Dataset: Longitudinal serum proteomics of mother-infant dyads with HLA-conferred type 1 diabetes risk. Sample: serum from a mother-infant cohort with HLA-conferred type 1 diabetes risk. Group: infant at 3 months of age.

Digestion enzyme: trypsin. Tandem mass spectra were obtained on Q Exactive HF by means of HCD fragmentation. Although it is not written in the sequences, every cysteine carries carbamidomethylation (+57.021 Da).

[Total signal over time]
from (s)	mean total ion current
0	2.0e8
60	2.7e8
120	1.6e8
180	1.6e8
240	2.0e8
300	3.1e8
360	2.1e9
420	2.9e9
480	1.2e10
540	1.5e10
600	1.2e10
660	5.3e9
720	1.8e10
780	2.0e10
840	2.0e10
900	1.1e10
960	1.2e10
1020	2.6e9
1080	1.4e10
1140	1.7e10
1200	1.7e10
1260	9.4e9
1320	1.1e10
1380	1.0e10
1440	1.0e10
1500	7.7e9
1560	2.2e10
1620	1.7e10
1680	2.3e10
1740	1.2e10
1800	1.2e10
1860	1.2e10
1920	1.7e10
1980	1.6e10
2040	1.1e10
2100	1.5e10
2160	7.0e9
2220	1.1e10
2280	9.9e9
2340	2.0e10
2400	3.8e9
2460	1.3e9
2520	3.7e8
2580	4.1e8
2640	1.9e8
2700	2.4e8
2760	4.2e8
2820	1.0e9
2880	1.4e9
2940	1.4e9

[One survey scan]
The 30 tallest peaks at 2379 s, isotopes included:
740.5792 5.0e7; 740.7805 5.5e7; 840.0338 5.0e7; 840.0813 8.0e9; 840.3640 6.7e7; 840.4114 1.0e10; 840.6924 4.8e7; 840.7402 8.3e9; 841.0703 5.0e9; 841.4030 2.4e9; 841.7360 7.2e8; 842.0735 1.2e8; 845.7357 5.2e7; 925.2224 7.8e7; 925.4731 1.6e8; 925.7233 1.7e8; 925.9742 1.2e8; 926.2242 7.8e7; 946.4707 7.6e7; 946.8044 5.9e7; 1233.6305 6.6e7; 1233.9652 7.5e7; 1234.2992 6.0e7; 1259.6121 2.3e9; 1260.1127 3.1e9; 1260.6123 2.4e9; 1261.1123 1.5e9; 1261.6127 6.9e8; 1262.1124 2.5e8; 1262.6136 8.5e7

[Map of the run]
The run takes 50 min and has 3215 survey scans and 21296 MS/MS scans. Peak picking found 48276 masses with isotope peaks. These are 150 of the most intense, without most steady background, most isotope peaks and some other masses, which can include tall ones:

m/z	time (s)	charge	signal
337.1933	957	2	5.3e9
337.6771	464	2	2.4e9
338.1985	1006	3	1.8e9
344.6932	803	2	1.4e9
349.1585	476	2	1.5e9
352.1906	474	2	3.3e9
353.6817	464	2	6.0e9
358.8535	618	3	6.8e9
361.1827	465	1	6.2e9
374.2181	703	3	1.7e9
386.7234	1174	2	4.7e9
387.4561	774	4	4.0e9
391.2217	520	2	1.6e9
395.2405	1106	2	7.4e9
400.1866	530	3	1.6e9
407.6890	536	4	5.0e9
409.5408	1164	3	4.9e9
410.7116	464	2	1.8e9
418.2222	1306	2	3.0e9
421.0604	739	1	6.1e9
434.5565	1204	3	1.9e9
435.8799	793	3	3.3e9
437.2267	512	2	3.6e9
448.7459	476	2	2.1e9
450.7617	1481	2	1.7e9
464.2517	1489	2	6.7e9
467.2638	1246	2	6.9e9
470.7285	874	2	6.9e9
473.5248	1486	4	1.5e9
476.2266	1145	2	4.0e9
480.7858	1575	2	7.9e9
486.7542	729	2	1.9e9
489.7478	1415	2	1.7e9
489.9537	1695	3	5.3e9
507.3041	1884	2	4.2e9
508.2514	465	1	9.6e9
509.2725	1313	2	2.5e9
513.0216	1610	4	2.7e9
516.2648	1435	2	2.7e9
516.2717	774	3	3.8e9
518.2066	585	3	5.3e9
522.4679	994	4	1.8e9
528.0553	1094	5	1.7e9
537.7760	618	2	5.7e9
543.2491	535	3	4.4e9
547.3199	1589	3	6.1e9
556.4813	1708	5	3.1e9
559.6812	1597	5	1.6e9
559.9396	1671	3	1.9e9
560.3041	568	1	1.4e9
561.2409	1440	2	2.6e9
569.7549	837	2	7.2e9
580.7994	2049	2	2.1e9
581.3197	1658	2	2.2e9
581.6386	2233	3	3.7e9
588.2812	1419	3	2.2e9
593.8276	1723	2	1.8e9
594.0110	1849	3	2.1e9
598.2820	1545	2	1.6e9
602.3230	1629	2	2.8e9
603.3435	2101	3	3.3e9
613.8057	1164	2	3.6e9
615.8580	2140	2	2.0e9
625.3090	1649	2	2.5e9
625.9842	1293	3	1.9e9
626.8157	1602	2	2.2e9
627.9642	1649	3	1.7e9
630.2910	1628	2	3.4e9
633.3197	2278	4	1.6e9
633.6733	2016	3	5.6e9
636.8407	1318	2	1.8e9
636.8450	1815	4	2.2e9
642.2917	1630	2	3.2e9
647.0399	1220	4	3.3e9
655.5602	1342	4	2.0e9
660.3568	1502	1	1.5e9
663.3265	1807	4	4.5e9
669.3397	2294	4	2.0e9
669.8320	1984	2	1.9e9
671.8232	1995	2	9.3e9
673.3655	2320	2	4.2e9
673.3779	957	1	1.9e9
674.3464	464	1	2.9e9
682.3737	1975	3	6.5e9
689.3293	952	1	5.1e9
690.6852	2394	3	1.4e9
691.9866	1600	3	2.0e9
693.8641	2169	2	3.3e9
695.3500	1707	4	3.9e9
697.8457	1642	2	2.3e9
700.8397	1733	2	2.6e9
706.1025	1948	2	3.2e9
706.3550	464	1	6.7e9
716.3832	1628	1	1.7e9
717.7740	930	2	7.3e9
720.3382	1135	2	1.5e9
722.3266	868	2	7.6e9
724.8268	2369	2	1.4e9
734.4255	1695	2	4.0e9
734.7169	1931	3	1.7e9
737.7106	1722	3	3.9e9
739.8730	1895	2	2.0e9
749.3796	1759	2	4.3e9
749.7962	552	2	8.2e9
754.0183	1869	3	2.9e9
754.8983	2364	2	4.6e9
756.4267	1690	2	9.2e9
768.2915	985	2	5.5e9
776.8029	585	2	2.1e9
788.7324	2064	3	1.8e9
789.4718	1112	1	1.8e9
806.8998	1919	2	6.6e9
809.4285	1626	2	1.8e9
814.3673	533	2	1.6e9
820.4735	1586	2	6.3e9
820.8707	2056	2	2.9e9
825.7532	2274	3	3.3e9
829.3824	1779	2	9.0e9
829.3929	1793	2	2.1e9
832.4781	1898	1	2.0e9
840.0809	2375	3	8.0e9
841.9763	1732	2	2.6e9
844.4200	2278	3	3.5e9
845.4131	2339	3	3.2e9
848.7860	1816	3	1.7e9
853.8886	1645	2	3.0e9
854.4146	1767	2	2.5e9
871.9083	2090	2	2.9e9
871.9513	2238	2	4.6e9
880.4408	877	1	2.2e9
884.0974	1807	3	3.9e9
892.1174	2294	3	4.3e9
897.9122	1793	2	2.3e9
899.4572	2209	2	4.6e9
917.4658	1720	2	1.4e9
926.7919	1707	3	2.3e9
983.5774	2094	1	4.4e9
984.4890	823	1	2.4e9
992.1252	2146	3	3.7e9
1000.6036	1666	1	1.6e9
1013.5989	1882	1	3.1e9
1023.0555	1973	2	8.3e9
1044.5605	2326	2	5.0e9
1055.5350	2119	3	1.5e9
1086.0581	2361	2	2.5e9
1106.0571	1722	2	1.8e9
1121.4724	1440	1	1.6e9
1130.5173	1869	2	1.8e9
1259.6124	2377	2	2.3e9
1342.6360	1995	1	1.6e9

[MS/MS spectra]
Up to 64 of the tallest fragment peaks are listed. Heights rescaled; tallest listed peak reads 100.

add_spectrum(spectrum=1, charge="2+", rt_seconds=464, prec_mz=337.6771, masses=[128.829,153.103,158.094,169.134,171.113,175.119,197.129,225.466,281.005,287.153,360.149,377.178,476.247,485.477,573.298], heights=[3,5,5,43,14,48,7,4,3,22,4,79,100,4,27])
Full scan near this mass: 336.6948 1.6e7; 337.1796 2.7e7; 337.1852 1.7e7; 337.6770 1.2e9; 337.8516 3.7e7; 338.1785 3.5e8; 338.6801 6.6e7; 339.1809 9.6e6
Sequences that fit:
  TPGGSQK - probable, 90%
Ions assigned: {"y5": 476.247, "y6": 573.298, "y6^2+": 287.153, "a2": 171.113}

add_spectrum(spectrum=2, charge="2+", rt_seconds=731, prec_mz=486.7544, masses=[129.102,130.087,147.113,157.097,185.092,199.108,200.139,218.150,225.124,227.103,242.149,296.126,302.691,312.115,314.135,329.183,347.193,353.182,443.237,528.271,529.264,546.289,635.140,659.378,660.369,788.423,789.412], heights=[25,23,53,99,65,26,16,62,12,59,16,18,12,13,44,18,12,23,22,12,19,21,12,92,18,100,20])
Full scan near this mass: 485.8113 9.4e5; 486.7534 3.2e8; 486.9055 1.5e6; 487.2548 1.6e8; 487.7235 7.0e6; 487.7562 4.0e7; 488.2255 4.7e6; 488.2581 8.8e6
Sequences that fit:
  SPELQAEAK - confident, 99%
Ions assigned: {"y7": 788.423, "a2": 157.097, "y6": 659.378, "b2": 185.092, "y2": 218.150, "internal-PE": 227.103, "y1": 147.113, "b3": 314.135, "internal-PE-28": 199.108, "y1-18": 129.102, "y1-17": 130.087, "y8^2+": 443.237, "y5": 546.289, "y5-17": 529.264, "y3-18": 329.183, "b3-18": 296.126, "y2-18": 200.139, "internal-LQ": 242.149, "y3": 347.193}

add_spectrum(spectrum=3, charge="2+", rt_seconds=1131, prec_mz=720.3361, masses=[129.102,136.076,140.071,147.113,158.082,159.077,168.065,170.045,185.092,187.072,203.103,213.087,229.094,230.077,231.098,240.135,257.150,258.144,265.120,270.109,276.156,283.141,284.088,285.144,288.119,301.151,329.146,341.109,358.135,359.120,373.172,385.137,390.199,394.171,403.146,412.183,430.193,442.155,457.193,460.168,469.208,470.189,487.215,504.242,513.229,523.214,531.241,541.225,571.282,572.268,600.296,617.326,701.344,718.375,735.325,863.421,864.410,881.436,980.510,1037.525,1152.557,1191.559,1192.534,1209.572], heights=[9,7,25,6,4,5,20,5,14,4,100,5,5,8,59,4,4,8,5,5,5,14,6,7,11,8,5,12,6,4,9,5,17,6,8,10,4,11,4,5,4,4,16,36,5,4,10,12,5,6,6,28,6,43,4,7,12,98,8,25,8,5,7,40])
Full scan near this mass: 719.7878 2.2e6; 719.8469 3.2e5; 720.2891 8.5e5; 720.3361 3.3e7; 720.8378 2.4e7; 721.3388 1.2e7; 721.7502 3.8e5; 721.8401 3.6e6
Sequences that fit:
  TEGDGVYTLNNEK - confident, 99%
Ions assigned: {"a2": 203.103, "y7": 881.436, "b2": 231.098, "y6": 718.375, "y11": 1209.572, "y4": 504.242, "y5": 617.326, "y9": 1037.525, "y3": 390.199, "y4-17": 487.215, "y7-17": 864.410, "b6-18": 541.225, "b3": 288.119, "b5-18": 442.155, "y3-17": 373.172, "y1-18": 129.102, "internal-GDG": 230.077, "y2-18": 258.144, "y10": 1152.557, "y8": 980.510, "b4": 403.146, "y7-18": 863.421, "imm(Y)": 136.076, "internal-NNE": 358.135, "y6-17": 701.344, "y5-17": 600.296, "y1": 147.113, "b3-18": 270.109, "internal-YT": 265.120, "b4-18": 385.137, "internal-NN": 229.094, "b2-18": 213.087, "y11-18": 1191.559, "internal-EG-28": 159.077, "internal-GDGV": 329.146, "b5": 460.168, "y2": 276.156, "internal-EG": 187.072, "internal-EGDG": 359.120}

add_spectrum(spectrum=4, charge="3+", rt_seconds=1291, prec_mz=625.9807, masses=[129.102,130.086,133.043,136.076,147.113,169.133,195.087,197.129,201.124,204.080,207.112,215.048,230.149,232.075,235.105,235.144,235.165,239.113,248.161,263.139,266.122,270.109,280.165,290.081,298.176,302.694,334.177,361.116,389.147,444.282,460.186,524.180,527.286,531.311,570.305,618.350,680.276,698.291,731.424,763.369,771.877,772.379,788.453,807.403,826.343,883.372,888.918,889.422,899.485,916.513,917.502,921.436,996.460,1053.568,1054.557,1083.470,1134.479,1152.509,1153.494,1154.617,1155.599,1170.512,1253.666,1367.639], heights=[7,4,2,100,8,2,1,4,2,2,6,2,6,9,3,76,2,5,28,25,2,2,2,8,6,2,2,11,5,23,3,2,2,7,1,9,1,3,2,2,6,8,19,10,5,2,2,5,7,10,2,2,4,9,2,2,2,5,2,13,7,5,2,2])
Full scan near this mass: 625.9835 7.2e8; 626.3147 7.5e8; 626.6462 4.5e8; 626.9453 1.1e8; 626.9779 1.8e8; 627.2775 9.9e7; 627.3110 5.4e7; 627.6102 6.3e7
Sequences that fit:
  VYACEVTHQGLSSPVTK - confident, 99%
Ions assigned: {"imm(Y)": 136.076, "a2": 235.144, "y2": 248.161, "b2": 263.139, "y4": 444.282, "y8": 788.453, "y11": 1154.617, "internal-ACE": 361.116, "y9": 916.513, "y15^2+": 807.403, "internal-AC": 232.075, "y10": 1053.568, "y6": 618.350, "internal-CE": 290.081, "y1": 147.113, "y14^2+ M+1": 772.379, "y1-18": 129.102, "y5": 531.311, "y9-17": 899.485, "internal-PVT": 298.176, "y14^2+": 771.877, "y2-18": 230.149, "internal-TH": 239.113, "internal-CEV": 389.147, "y1-17": 130.086, "internal-PV": 197.129, "internal-ACEV": 460.186, "y16^2+": 888.918, "imm(C(cam))": 133.043, "y12": 1253.666, "b3": 334.177, "y10^2+": 527.286, "internal-PV-28": 169.133, "internal-PVT-18": 280.165, "internal-YACE": 524.180, "internal-VT": 201.124, "y7": 731.424, "y14-17^2+": 763.369, "internal-AC-28": 204.080}

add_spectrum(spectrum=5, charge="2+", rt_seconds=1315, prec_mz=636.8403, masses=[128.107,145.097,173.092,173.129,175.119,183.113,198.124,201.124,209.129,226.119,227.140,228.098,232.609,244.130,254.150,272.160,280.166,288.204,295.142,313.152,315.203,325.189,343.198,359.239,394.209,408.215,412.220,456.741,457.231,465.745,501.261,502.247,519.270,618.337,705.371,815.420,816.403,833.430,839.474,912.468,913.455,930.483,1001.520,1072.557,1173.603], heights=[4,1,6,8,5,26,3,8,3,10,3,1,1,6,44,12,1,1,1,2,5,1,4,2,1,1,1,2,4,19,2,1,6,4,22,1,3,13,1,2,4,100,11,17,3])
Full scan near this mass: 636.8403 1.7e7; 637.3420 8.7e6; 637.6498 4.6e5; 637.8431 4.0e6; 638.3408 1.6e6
Sequences that fit:
  VTAAPQSVCALR - confident, 99%
Ions assigned: {"y8": 930.483, "b3-18": 254.150, "b2-18": 183.113, "y6": 705.371, "y8^2+": 465.745, "y10": 1072.557, "y7": 833.430, "b3": 272.160, "y9": 1001.520, "internal-PQ": 226.119, "b2": 201.124, "a2": 173.129, "y4": 519.270, "internal-TAA": 244.130, "internal-TA": 173.092, "y1": 175.119, "a4": 315.203, "y5": 618.337, "b4": 343.198, "y8-17": 913.455, "y8-17^2+": 457.231, "y11": 1173.603, "y7-17": 816.403, "internal-PQ-28": 198.124, "internal-PQS": 313.152, "y3": 359.239, "y8-18": 912.468, "y9^2+": 501.261, "y8-18^2+": 456.741, "internal-TA-28": 145.097, "y7-18^2+": 408.215, "b4-18": 325.189, "y2": 288.204, "y4-17": 502.247, "internal-PQS-18": 295.142, "y7-18": 815.420, "internal-PQSV": 412.220}

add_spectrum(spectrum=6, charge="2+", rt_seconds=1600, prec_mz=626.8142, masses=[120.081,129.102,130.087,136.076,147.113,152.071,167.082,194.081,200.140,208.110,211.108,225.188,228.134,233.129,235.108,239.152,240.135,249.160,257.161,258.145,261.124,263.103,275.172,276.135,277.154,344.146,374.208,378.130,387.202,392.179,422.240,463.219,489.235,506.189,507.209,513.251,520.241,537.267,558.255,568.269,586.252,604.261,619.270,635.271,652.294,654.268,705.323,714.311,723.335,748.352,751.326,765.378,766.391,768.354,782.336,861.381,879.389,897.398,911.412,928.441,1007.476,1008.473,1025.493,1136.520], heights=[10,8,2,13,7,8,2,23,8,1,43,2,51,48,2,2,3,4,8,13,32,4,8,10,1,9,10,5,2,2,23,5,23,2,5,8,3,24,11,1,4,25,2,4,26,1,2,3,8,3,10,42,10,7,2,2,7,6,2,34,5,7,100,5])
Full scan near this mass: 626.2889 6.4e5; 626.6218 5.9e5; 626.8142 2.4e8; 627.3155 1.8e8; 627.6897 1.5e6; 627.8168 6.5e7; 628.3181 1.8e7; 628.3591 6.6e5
Sequences that fit:
  VQPYLDDFQK - confident, 99%
Ions assigned: {"y8": 1025.493, "b2": 228.134, "internal-PY-28": 233.129, "b2-17": 211.108, "y6": 765.378, "y7": 928.441, "internal-PY": 261.124, "y5": 652.294, "internal-PYLDD": 604.261, "y4": 537.267, "y3": 422.240, "internal-PYLD": 489.235, "imm(Y)": 136.076, "y2-17": 258.145, "internal-PYLDDF": 751.326, "internal-PYL": 374.208, "imm(F)": 120.081, "internal-FQ": 276.135, "internal-LDD": 344.146, "y2-18": 257.161, "y1-18": 129.102, "y2": 275.172, "y8^2+": 513.251, "a2": 200.140, "y1": 147.113, "y8-17": 1008.473, "y8-18": 1007.476, "internal-DDF": 378.130, "y9-17": 1136.520, "internal-YLDD": 507.209, "internal-YL-28": 249.160, "y5-17": 635.271, "internal-DF": 263.103, "y6-17": 748.352, "y4-17": 520.241, "y1-17": 130.087, "internal-DF-28": 235.108, "internal-YLD": 392.179, "internal-DDFQ": 506.189, "y7-17": 911.412, "internal-YL": 277.154, "y9-18^2+": 568.269}

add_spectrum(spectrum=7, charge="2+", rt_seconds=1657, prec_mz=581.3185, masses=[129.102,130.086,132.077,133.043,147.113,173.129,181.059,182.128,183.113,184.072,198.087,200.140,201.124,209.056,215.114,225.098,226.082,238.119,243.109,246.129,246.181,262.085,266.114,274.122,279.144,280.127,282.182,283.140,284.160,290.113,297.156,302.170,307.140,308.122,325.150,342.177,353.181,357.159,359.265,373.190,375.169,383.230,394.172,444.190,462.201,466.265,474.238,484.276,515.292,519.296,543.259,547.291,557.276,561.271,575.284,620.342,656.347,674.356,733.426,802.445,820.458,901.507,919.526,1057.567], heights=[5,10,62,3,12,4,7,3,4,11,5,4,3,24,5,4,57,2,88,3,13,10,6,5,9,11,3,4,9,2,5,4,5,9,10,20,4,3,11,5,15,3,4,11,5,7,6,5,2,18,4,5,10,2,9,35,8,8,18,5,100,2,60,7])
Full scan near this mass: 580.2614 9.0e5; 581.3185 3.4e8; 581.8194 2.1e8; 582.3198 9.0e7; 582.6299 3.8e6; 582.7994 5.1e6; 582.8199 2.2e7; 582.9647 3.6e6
Sequences that fit:
  NQVSLTCLVK - confident, 99%
Ions assigned: {"y7": 820.458, "b2": 243.109, "y8": 919.526, "b2-17": 226.082, "y5": 620.342, "b3": 342.177, "y4": 519.296, "y6": 733.426, "internal-LTC": 375.169, "y2": 246.181, "y1": 147.113, "y3": 359.265, "b3-17": 325.150, "internal-TC": 262.085, "y1-17": 130.086, "internal-SLT-18": 284.160, "internal-TCLV": 474.238, "internal-CL": 274.122, "internal-SLTC": 462.201, "y1-18": 129.102, "a2": 215.114, "internal-CLV": 373.190, "y7-18": 802.445, "b2-18": 225.098, "internal-SLT": 302.170, "internal-SL-28": 173.129, "internal-SL-18": 183.113, "internal-SL": 201.124, "imm(C(cam))": 133.043, "internal-LTC-18": 357.159, "internal-CL-28": 246.129, "y9-18^2+": 515.292}

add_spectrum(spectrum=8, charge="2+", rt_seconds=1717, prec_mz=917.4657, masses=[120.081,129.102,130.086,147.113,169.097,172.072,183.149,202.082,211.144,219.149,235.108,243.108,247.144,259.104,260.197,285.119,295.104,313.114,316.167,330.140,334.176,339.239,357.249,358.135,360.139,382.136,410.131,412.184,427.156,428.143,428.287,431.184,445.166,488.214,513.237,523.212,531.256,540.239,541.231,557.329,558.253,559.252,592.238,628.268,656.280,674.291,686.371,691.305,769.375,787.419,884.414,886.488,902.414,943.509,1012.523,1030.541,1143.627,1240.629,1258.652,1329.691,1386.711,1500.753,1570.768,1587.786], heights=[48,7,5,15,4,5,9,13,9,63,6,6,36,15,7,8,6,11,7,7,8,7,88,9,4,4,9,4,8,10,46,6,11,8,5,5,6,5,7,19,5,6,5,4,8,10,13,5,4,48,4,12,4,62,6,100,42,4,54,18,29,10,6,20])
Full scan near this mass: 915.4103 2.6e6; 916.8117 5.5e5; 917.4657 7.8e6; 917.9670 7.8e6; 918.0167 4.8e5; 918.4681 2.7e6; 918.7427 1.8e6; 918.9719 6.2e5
Sequences that fit:
  VFSNGADLSGVTEEAPLK - confident, 99%
Ions assigned: {"y10": 1030.541, "y3": 357.249, "a2": 219.149, "y9": 943.509, "y12": 1258.652, "imm(F)": 120.081, "y7": 787.419, "y4": 428.287, "y11": 1143.627, "b2": 247.144, "y14": 1386.711, "y16": 1587.786, "y5": 557.329, "y13": 1329.691, "y1": 147.113, "internal-SNG": 259.104, "y6": 686.371, "internal-SN": 202.082, "y8": 886.488, "y15": 1500.753, "internal-NGAD": 358.135, "internal-PL-28": 183.149, "internal-PL": 211.144, "b3": 334.176, "b5-17": 488.214, "internal-SNGA": 330.140, "y2": 260.197, "y1-18": 129.102, "y3-18": 339.239, "b3-18": 316.167, "b6-17": 559.252, "internal-FS": 235.108, "internal-NGA": 243.108, "y16-17": 1570.768, "y10-18": 1012.523, "internal-NG": 172.072, "y1-17": 130.086, "b7": 691.305, "internal-AP": 169.097, "internal-TEE": 360.139}

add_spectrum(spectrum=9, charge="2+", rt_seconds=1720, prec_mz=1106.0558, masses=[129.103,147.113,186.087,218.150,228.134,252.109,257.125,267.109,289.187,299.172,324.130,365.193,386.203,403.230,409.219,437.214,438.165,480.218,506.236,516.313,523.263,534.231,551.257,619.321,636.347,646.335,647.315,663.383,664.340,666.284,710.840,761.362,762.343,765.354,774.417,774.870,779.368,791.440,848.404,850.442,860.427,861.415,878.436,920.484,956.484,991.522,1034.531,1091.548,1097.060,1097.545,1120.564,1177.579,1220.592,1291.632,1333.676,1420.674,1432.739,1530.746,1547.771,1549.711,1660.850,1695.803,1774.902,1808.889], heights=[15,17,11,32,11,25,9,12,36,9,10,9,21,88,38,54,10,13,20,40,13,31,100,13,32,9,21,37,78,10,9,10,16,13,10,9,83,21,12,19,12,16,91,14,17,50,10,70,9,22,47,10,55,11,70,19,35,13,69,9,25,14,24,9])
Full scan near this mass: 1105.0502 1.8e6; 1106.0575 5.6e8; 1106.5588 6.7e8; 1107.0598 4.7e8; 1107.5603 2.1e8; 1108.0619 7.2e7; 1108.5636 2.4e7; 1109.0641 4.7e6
Sequences that fit:
  LGEHNIDVLEGNEQFINAAK - confident, 99%
Ions assigned: {"b5": 551.257, "b8": 878.436, "y4": 403.230, "b7": 779.368, "b6": 664.340, "y12": 1333.676, "y10": 1091.548, "y14": 1547.771, "y11": 1220.592, "b4": 437.214, "b9": 991.522, "b10": 1120.564, "y5": 516.313, "a4": 409.219, "y6": 663.383, "y3": 289.187, "y13": 1432.739, "a6": 636.347, "y2": 218.150, "b5-17": 534.231, "internal-HN": 252.109, "y15": 1660.850, "y16": 1774.902, "p-17^2+": 1097.545, "b6-17": 647.315, "y7": 791.440, "y4-17": 386.203, "a8": 850.442, "b13": 1420.674, "y17^2+": 956.484, "y1": 147.113, "b8-17": 861.415, "b7-17": 762.343, "y1-18": 129.103, "y8": 920.484, "b15": 1695.803, "a5": 523.263, "internal-HNID": 480.218, "b8-18": 860.427, "internal-EH": 267.109, "b15^2+": 848.404, "internal-NI": 228.134, "internal-NA": 186.087, "b12": 1291.632, "b7-18": 761.362, "b11": 1177.579, "y9": 1034.531, "internal-GEH": 324.130, "y7-17": 774.417, "b6-18": 646.335, "p-18^2+": 1097.060, "b16": 1808.889, "internal-INA": 299.172, "b13^2+": 710.840, "internal-NAA": 257.125, "internal-HNI": 365.193, "b14^2+": 774.870}

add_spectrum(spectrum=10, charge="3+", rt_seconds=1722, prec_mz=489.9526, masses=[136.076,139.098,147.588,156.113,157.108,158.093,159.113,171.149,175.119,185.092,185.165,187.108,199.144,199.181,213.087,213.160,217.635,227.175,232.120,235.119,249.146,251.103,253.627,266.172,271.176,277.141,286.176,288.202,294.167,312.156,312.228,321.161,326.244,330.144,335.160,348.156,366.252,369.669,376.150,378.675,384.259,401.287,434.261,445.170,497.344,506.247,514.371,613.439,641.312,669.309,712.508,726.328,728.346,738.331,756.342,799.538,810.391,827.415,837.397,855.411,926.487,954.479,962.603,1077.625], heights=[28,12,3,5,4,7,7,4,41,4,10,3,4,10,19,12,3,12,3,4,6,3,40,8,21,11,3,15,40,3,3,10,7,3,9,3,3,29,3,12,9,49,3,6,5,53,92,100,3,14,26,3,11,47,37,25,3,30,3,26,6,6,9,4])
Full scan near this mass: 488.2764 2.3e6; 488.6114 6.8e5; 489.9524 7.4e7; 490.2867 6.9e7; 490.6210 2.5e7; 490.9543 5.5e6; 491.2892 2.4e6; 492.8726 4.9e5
Sequences that fit:
  RHPDYSVVLLLR - confident, 99%
Ions assigned: {"y5": 613.439, "y4": 514.371, "b4": 506.247, "y3": 401.287, "b6-18": 738.331, "y1": 175.119, "b4^2+": 253.627, "b2": 294.167, "b6": 756.342, "a7": 827.415, "b6-18^2+": 369.669, "imm(Y)": 136.076, "b7": 855.411, "y6": 712.508, "y7": 799.538, "y2-17": 271.176, "internal-PD": 213.087, "y2": 288.202, "b5": 669.309, "b6^2+": 378.675, "internal-LL": 227.175, "internal-VL": 213.160, "a6": 728.346, "b2-17": 277.141, "internal-VL-28": 185.165, "internal-LL-28": 199.181, "y8": 962.603, "y3-17": 384.259, "b5^2+": 335.160, "a2": 266.172, "y1-17": 158.093, "internal-VLL": 326.244, "b8": 954.479, "a8": 926.487, "y4-17": 497.344, "internal-HP": 235.119, "y9": 1077.625, "internal-VV": 199.144, "internal-VV-28": 171.149, "internal-PD-28": 185.092, "y1-18": 157.108, "internal-YS": 251.103, "internal-VVL": 312.228, "internal-SVV": 286.176, "b2^2+": 147.588, "internal-PDY": 376.150, "a5": 641.312, "b3-18^2+": 187.108, "b7-18": 837.397}

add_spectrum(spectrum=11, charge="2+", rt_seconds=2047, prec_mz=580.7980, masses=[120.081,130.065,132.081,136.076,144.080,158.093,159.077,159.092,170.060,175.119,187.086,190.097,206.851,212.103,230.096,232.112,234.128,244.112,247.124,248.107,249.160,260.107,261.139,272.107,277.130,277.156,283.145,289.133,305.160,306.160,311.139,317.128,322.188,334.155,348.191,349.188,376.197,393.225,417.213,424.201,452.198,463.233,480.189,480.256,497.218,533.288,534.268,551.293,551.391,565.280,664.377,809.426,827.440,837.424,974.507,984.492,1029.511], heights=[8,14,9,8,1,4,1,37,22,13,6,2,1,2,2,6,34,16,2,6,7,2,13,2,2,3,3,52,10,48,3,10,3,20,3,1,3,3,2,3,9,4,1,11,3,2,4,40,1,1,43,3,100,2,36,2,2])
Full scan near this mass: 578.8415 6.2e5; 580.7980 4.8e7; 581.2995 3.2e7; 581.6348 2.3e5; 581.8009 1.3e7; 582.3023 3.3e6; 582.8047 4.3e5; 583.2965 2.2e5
Sequences that fit:
  WFYIASAFR - confident, 99%
Ions assigned: {"y7": 827.440, "a2": 306.160, "y6": 664.377, "y5": 551.293, "imm(W)": 159.092, "y8": 974.507, "b2": 334.155, "y1": 175.119, "y4": 480.256, "y2-17": 305.160, "imm(Y)": 136.076, "imm(F)": 120.081, "internal-YI-28": 249.160, "y5-17": 534.268, "y4-17": 463.233, "y1-17": 158.093, "y3": 393.225, "y7-18": 809.426, "y3-17": 376.197, "b3": 497.218, "internal-FY-28": 283.145, "internal-FY": 311.139, "y2": 322.188, "internal-YI": 277.156, "internal-YIA": 348.191, "y5-18": 533.288, "internal-AS": 159.077}

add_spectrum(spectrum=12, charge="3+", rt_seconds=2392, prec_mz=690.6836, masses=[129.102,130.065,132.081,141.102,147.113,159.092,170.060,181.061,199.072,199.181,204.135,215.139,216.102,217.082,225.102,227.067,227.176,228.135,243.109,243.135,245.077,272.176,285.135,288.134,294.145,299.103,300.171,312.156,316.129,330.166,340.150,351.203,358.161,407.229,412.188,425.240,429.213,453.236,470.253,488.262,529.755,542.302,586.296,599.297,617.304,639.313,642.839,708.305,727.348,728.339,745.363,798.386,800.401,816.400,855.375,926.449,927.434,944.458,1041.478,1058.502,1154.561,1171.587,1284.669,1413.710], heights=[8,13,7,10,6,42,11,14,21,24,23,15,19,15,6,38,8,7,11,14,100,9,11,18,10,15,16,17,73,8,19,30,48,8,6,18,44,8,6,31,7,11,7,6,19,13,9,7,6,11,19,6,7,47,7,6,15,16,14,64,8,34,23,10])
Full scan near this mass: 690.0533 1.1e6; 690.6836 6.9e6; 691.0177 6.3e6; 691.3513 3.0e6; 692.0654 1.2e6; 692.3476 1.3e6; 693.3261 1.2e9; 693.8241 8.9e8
Sequences that fit:
  EDLIWELLNQAQEHFGK - confident, 99%
Ions assigned: {"b2": 245.077, "internal-WE": 316.129, "y9": 1058.502, "b3": 358.161, "y7": 816.400, "internal-IWE": 429.213, "imm(W)": 159.092, "b2-18": 227.067, "y10": 1171.587, "y4": 488.262, "y3": 351.203, "internal-LI-28": 199.181, "y2": 204.135, "y11": 1284.669, "b3-18": 340.150, "y6": 745.363, "y5": 617.304, "internal-WE-28": 288.134, "internal-IW": 300.171, "y8": 944.458, "a2": 217.082, "y8-17": 927.434, "internal-EL-28": 215.139, "internal-EL": 243.135, "y9-17": 1041.478, "b5-18": 639.313, "internal-NQ": 243.109, "internal-HF": 285.135, "y6-17": 728.339, "y12": 1413.710, "y11^2+": 642.839, "internal-IW-28": 272.176, "b4-18": 453.236, "internal-LI": 227.176, "y1-18": 129.102, "a3": 330.166, "y10-17": 1154.561, "y13^2+": 800.401, "y9^2+": 529.755, "internal-LN": 228.135, "y10^2+": 586.296, "y8-18": 926.449, "y4-18": 470.253, "y1": 147.113, "y6-18": 727.348, "y5-18": 599.297, "y7-18": 798.386}

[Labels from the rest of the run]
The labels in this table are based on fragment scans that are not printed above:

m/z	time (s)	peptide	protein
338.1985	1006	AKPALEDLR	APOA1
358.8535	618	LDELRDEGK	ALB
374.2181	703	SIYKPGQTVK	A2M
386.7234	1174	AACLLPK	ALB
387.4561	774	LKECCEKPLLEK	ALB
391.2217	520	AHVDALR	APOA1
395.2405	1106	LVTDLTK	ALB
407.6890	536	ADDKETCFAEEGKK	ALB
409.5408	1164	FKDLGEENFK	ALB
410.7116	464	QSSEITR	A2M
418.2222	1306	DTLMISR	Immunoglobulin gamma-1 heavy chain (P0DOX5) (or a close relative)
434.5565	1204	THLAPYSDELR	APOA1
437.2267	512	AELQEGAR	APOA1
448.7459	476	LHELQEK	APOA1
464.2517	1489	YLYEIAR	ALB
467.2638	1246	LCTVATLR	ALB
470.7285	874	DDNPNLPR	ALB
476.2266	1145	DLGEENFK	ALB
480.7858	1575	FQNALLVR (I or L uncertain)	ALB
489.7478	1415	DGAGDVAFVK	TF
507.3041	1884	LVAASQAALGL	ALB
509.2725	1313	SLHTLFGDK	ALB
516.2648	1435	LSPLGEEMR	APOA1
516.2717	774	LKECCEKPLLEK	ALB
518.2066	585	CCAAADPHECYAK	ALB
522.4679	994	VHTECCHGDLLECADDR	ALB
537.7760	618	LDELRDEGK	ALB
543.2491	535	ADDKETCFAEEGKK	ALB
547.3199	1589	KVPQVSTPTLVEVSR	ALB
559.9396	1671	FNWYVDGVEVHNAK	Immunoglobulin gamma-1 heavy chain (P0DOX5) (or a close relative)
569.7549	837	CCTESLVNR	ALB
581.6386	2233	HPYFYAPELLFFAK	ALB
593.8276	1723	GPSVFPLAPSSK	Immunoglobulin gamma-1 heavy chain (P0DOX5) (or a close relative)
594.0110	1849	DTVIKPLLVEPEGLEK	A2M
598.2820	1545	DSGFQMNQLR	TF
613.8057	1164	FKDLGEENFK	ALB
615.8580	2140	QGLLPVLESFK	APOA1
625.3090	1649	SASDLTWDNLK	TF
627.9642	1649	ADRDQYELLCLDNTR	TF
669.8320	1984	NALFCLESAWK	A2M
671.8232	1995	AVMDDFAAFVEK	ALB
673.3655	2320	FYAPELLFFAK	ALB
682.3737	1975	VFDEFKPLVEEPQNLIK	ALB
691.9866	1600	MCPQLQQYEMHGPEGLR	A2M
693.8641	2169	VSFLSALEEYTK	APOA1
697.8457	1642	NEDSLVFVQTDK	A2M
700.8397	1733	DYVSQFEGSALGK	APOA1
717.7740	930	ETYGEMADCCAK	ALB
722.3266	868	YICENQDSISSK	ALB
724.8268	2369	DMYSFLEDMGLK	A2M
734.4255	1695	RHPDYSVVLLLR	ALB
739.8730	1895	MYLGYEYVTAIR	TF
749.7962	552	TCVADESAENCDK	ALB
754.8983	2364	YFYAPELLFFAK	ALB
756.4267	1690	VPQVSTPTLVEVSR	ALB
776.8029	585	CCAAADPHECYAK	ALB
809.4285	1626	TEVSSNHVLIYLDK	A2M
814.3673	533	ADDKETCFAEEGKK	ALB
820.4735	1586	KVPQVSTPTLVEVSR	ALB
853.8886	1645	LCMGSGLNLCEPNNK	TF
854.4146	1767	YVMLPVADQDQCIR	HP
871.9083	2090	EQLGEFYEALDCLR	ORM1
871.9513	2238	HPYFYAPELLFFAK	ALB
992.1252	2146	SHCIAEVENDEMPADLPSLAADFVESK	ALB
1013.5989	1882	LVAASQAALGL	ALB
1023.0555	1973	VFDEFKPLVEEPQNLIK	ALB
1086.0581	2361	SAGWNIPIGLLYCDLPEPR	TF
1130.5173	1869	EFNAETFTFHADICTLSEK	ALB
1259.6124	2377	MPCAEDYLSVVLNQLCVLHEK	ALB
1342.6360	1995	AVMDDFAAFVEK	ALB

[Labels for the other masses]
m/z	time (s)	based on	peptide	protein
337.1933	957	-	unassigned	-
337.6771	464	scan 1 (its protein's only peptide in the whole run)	TPGGSQK	U2SURP (rests on one peptide)
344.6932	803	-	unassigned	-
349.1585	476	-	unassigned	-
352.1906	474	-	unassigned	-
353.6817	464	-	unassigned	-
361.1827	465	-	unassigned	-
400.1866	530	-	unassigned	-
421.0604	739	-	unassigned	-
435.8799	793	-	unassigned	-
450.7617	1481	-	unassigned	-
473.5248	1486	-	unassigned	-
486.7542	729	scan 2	SPELQAEAK	APOA2
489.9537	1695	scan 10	RHPDYSVVLLLR	ALB
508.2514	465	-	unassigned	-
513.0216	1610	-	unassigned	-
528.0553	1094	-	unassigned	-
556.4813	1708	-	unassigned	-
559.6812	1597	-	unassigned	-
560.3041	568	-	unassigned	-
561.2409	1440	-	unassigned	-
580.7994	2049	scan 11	WFYIASAFR	ORM1 (or a close relative)
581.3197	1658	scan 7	NQVSLTCLVK	Immunoglobulin gamma-1 heavy chain (P0DOX5) (or a close relative)
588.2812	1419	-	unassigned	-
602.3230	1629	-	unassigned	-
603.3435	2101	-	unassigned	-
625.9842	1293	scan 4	VYACEVTHQGLSSPVTK	Immunoglobulin kappa light chain (P0DOX7) (or a close relative)
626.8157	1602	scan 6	VQPYLDDFQK	APOA1
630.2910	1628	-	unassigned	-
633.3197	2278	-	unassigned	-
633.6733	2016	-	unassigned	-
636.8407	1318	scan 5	VTAAPQSVCALR	A2M
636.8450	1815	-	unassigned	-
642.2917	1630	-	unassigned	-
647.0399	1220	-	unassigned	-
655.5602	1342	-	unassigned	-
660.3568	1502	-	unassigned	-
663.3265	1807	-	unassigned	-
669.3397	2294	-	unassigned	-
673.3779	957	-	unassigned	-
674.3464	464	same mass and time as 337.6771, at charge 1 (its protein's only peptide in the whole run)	TPGGSQK	U2SURP (rests on one peptide)
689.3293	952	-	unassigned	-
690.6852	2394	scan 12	EDLIWELLNQAQEHFGK	TF
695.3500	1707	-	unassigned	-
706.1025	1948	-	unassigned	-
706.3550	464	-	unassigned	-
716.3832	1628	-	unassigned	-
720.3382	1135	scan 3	TEGDGVYTLNNEK	HP
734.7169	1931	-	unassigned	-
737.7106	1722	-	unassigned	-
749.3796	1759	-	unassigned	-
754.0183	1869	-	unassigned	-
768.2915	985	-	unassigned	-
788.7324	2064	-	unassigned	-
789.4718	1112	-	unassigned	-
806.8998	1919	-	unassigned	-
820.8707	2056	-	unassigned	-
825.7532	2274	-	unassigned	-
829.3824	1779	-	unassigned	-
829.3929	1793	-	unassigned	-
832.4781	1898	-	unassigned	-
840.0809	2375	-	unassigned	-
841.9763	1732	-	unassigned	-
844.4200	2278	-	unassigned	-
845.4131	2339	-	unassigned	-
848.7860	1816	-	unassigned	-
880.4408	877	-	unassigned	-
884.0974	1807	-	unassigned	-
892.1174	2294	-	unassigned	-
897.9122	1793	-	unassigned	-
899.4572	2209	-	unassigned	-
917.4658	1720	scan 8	VFSNGADLSGVTEEAPLK	SERPINA1
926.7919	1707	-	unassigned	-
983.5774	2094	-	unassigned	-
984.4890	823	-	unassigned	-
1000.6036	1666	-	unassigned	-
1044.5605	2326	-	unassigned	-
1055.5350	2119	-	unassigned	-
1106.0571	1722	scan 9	LGEHNIDVLEGNEQFINAAK	Trypsin (P00761) of Sus scrofa, a contaminant
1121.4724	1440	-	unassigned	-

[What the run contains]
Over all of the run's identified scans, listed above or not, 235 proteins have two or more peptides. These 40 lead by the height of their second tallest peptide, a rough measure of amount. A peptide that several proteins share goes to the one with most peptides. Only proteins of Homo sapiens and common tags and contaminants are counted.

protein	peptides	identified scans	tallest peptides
Albumin (ALB, P02768)	240	1352	9.4e9 9.3e9 9.2e9
Apolipoprotein A-I (APOA1, P02647)	46	156	3.6e9 3.3e9 2.7e9
Serotransferrin (TF, P02787)	90	279	4.1e9 3.0e9 2.6e9
Alpha-2-macroglobulin (A2M, P01023)	179	488	2.3e9 2.3e9 2.2e9
Immunoglobulin gamma-1 heavy chain (P0DOX5)	48	114	3.0e9 2.2e9 1.9e9
Alpha-1-acid glycoprotein 1 (ORM1, P02763)	19	45	2.9e9 2.1e9 1.2e9
Trypsin (P00761, Sus scrofa), a common contaminant	15	36	2.5e9 1.8e9 1.2e9
Haptoglobin (HP, P00738)	48	151	2.5e9 1.5e9 1.4e9
Apolipoprotein A-II (APOA2, P02652)	19	40	1.9e9 1.4e9 1.1e9
Alpha-1-antitrypsin (SERPINA1, P01009)	52	107	1.4e9 1.3e9 1.0e9
Complement C3 (C3, P01024)	167	363	1.3e9 1.1e9 9.4e8
Hemopexin (HPX, P02790)	40	113	9.9e8 9.3e8 8.3e8
Immunoglobulin kappa light chain (P0DOX7)	22	48	1.9e9 8.0e8 8.0e8
Apolipoprotein A-IV (APOA4, P06727)	40	70	9.1e8 7.9e8 5.9e8
Alpha-2-HS-glycoprotein (AHSG, P02765)	20	55	8.1e8 6.5e8 5.8e8
Immunoglobulin heavy constant gamma 2 (IGHG2, P01859)	8	23	9.7e8 5.8e8 7.6e7
Immunoglobulin heavy constant gamma 3 (IGHG3, P01860)	11	31	7.0e8 5.6e8 4.1e8
Immunoglobulin heavy constant mu (IGHM, P01871)	26	61	6.5e8 5.4e8 4.4e8
Vitamin D-binding protein (GC, P02774)	43	87	7.0e8 5.3e8 4.9e8
Plasma protease C1 inhibitor (SERPING1, P05155)	25	42	5.6e8 5.3e8 4.9e8
Immunoglobulin lambda-1 light chain (P0DOX8) (or a close relative)	9	21	1.4e9 5.0e8 3.3e8
Ceruloplasmin (CP, P00450)	75	147	4.6e8 4.6e8 4.0e8
Kininogen-1 (KNG1, P01042)	36	59	5.7e8 4.6e8 4.2e8
Fibrinogen alpha chain (FGA, P02671)	22	29	4.4e8 4.1e8 1.1e8
Alpha-1-antichymotrypsin (SERPINA3, P01011)	38	73	3.9e8 3.9e8 3.5e8
Complement C4-B (C4B, P0C0L5)	93	153	3.9e8 3.5e8 2.4e8
Inter-alpha-trypsin inhibitor heavy chain H1 (ITIH1, P19827)	35	55	5.2e8 3.4e8 2.1e8
Complement factor B (CFB, P00751)	57	101	3.3e8 3.1e8 3.0e8
Apolipoprotein B-100 (APOB, P04114)	158	234	3.3e8 3.0e8 2.6e8
Beta-2-glycoprotein 1 (APOH, P02749)	23	43	4.4e8 3.0e8 2.7e8
Antithrombin-III (SERPINC1, P01008)	33	65	3.0e8 2.7e8 2.6e8
Inter-alpha-trypsin inhibitor heavy chain H2 (ITIH2, P19823)	34	57	3.7e8 2.7e8 2.6e8
Alpha-1B-glycoprotein (A1BG, P04217)	19	38	3.3e8 2.5e8 2.1e8
C4b-binding protein alpha chain (C4BPA, P04003)	38	72	2.4e8 2.4e8 1.7e8
Vitronectin (VTN, P04004)	19	29	2.2e8 2.2e8 1.8e8
Immunoglobulin kappa variable 3-20 (IGKV3-20, P01619)	9	15	3.0e8 2.2e8 1.8e8
Immunoglobulin lambda constant 2 (IGLC2, P0DOY2) (or a close relative)	3	6	1.2e9 2.0e8 3.1e6
Complement factor H (CFH, P08603)	76	137	2.6e8 1.9e8 1.9e8
Inter-alpha-trypsin inhibitor heavy chain H4 (ITIH4, Q14624)	47	78	2.5e8 1.9e8 1.3e8
Alpha-1-acid glycoprotein 2 (ORM2, P19652)	8	29	7.8e8 1.9e8 1.8e8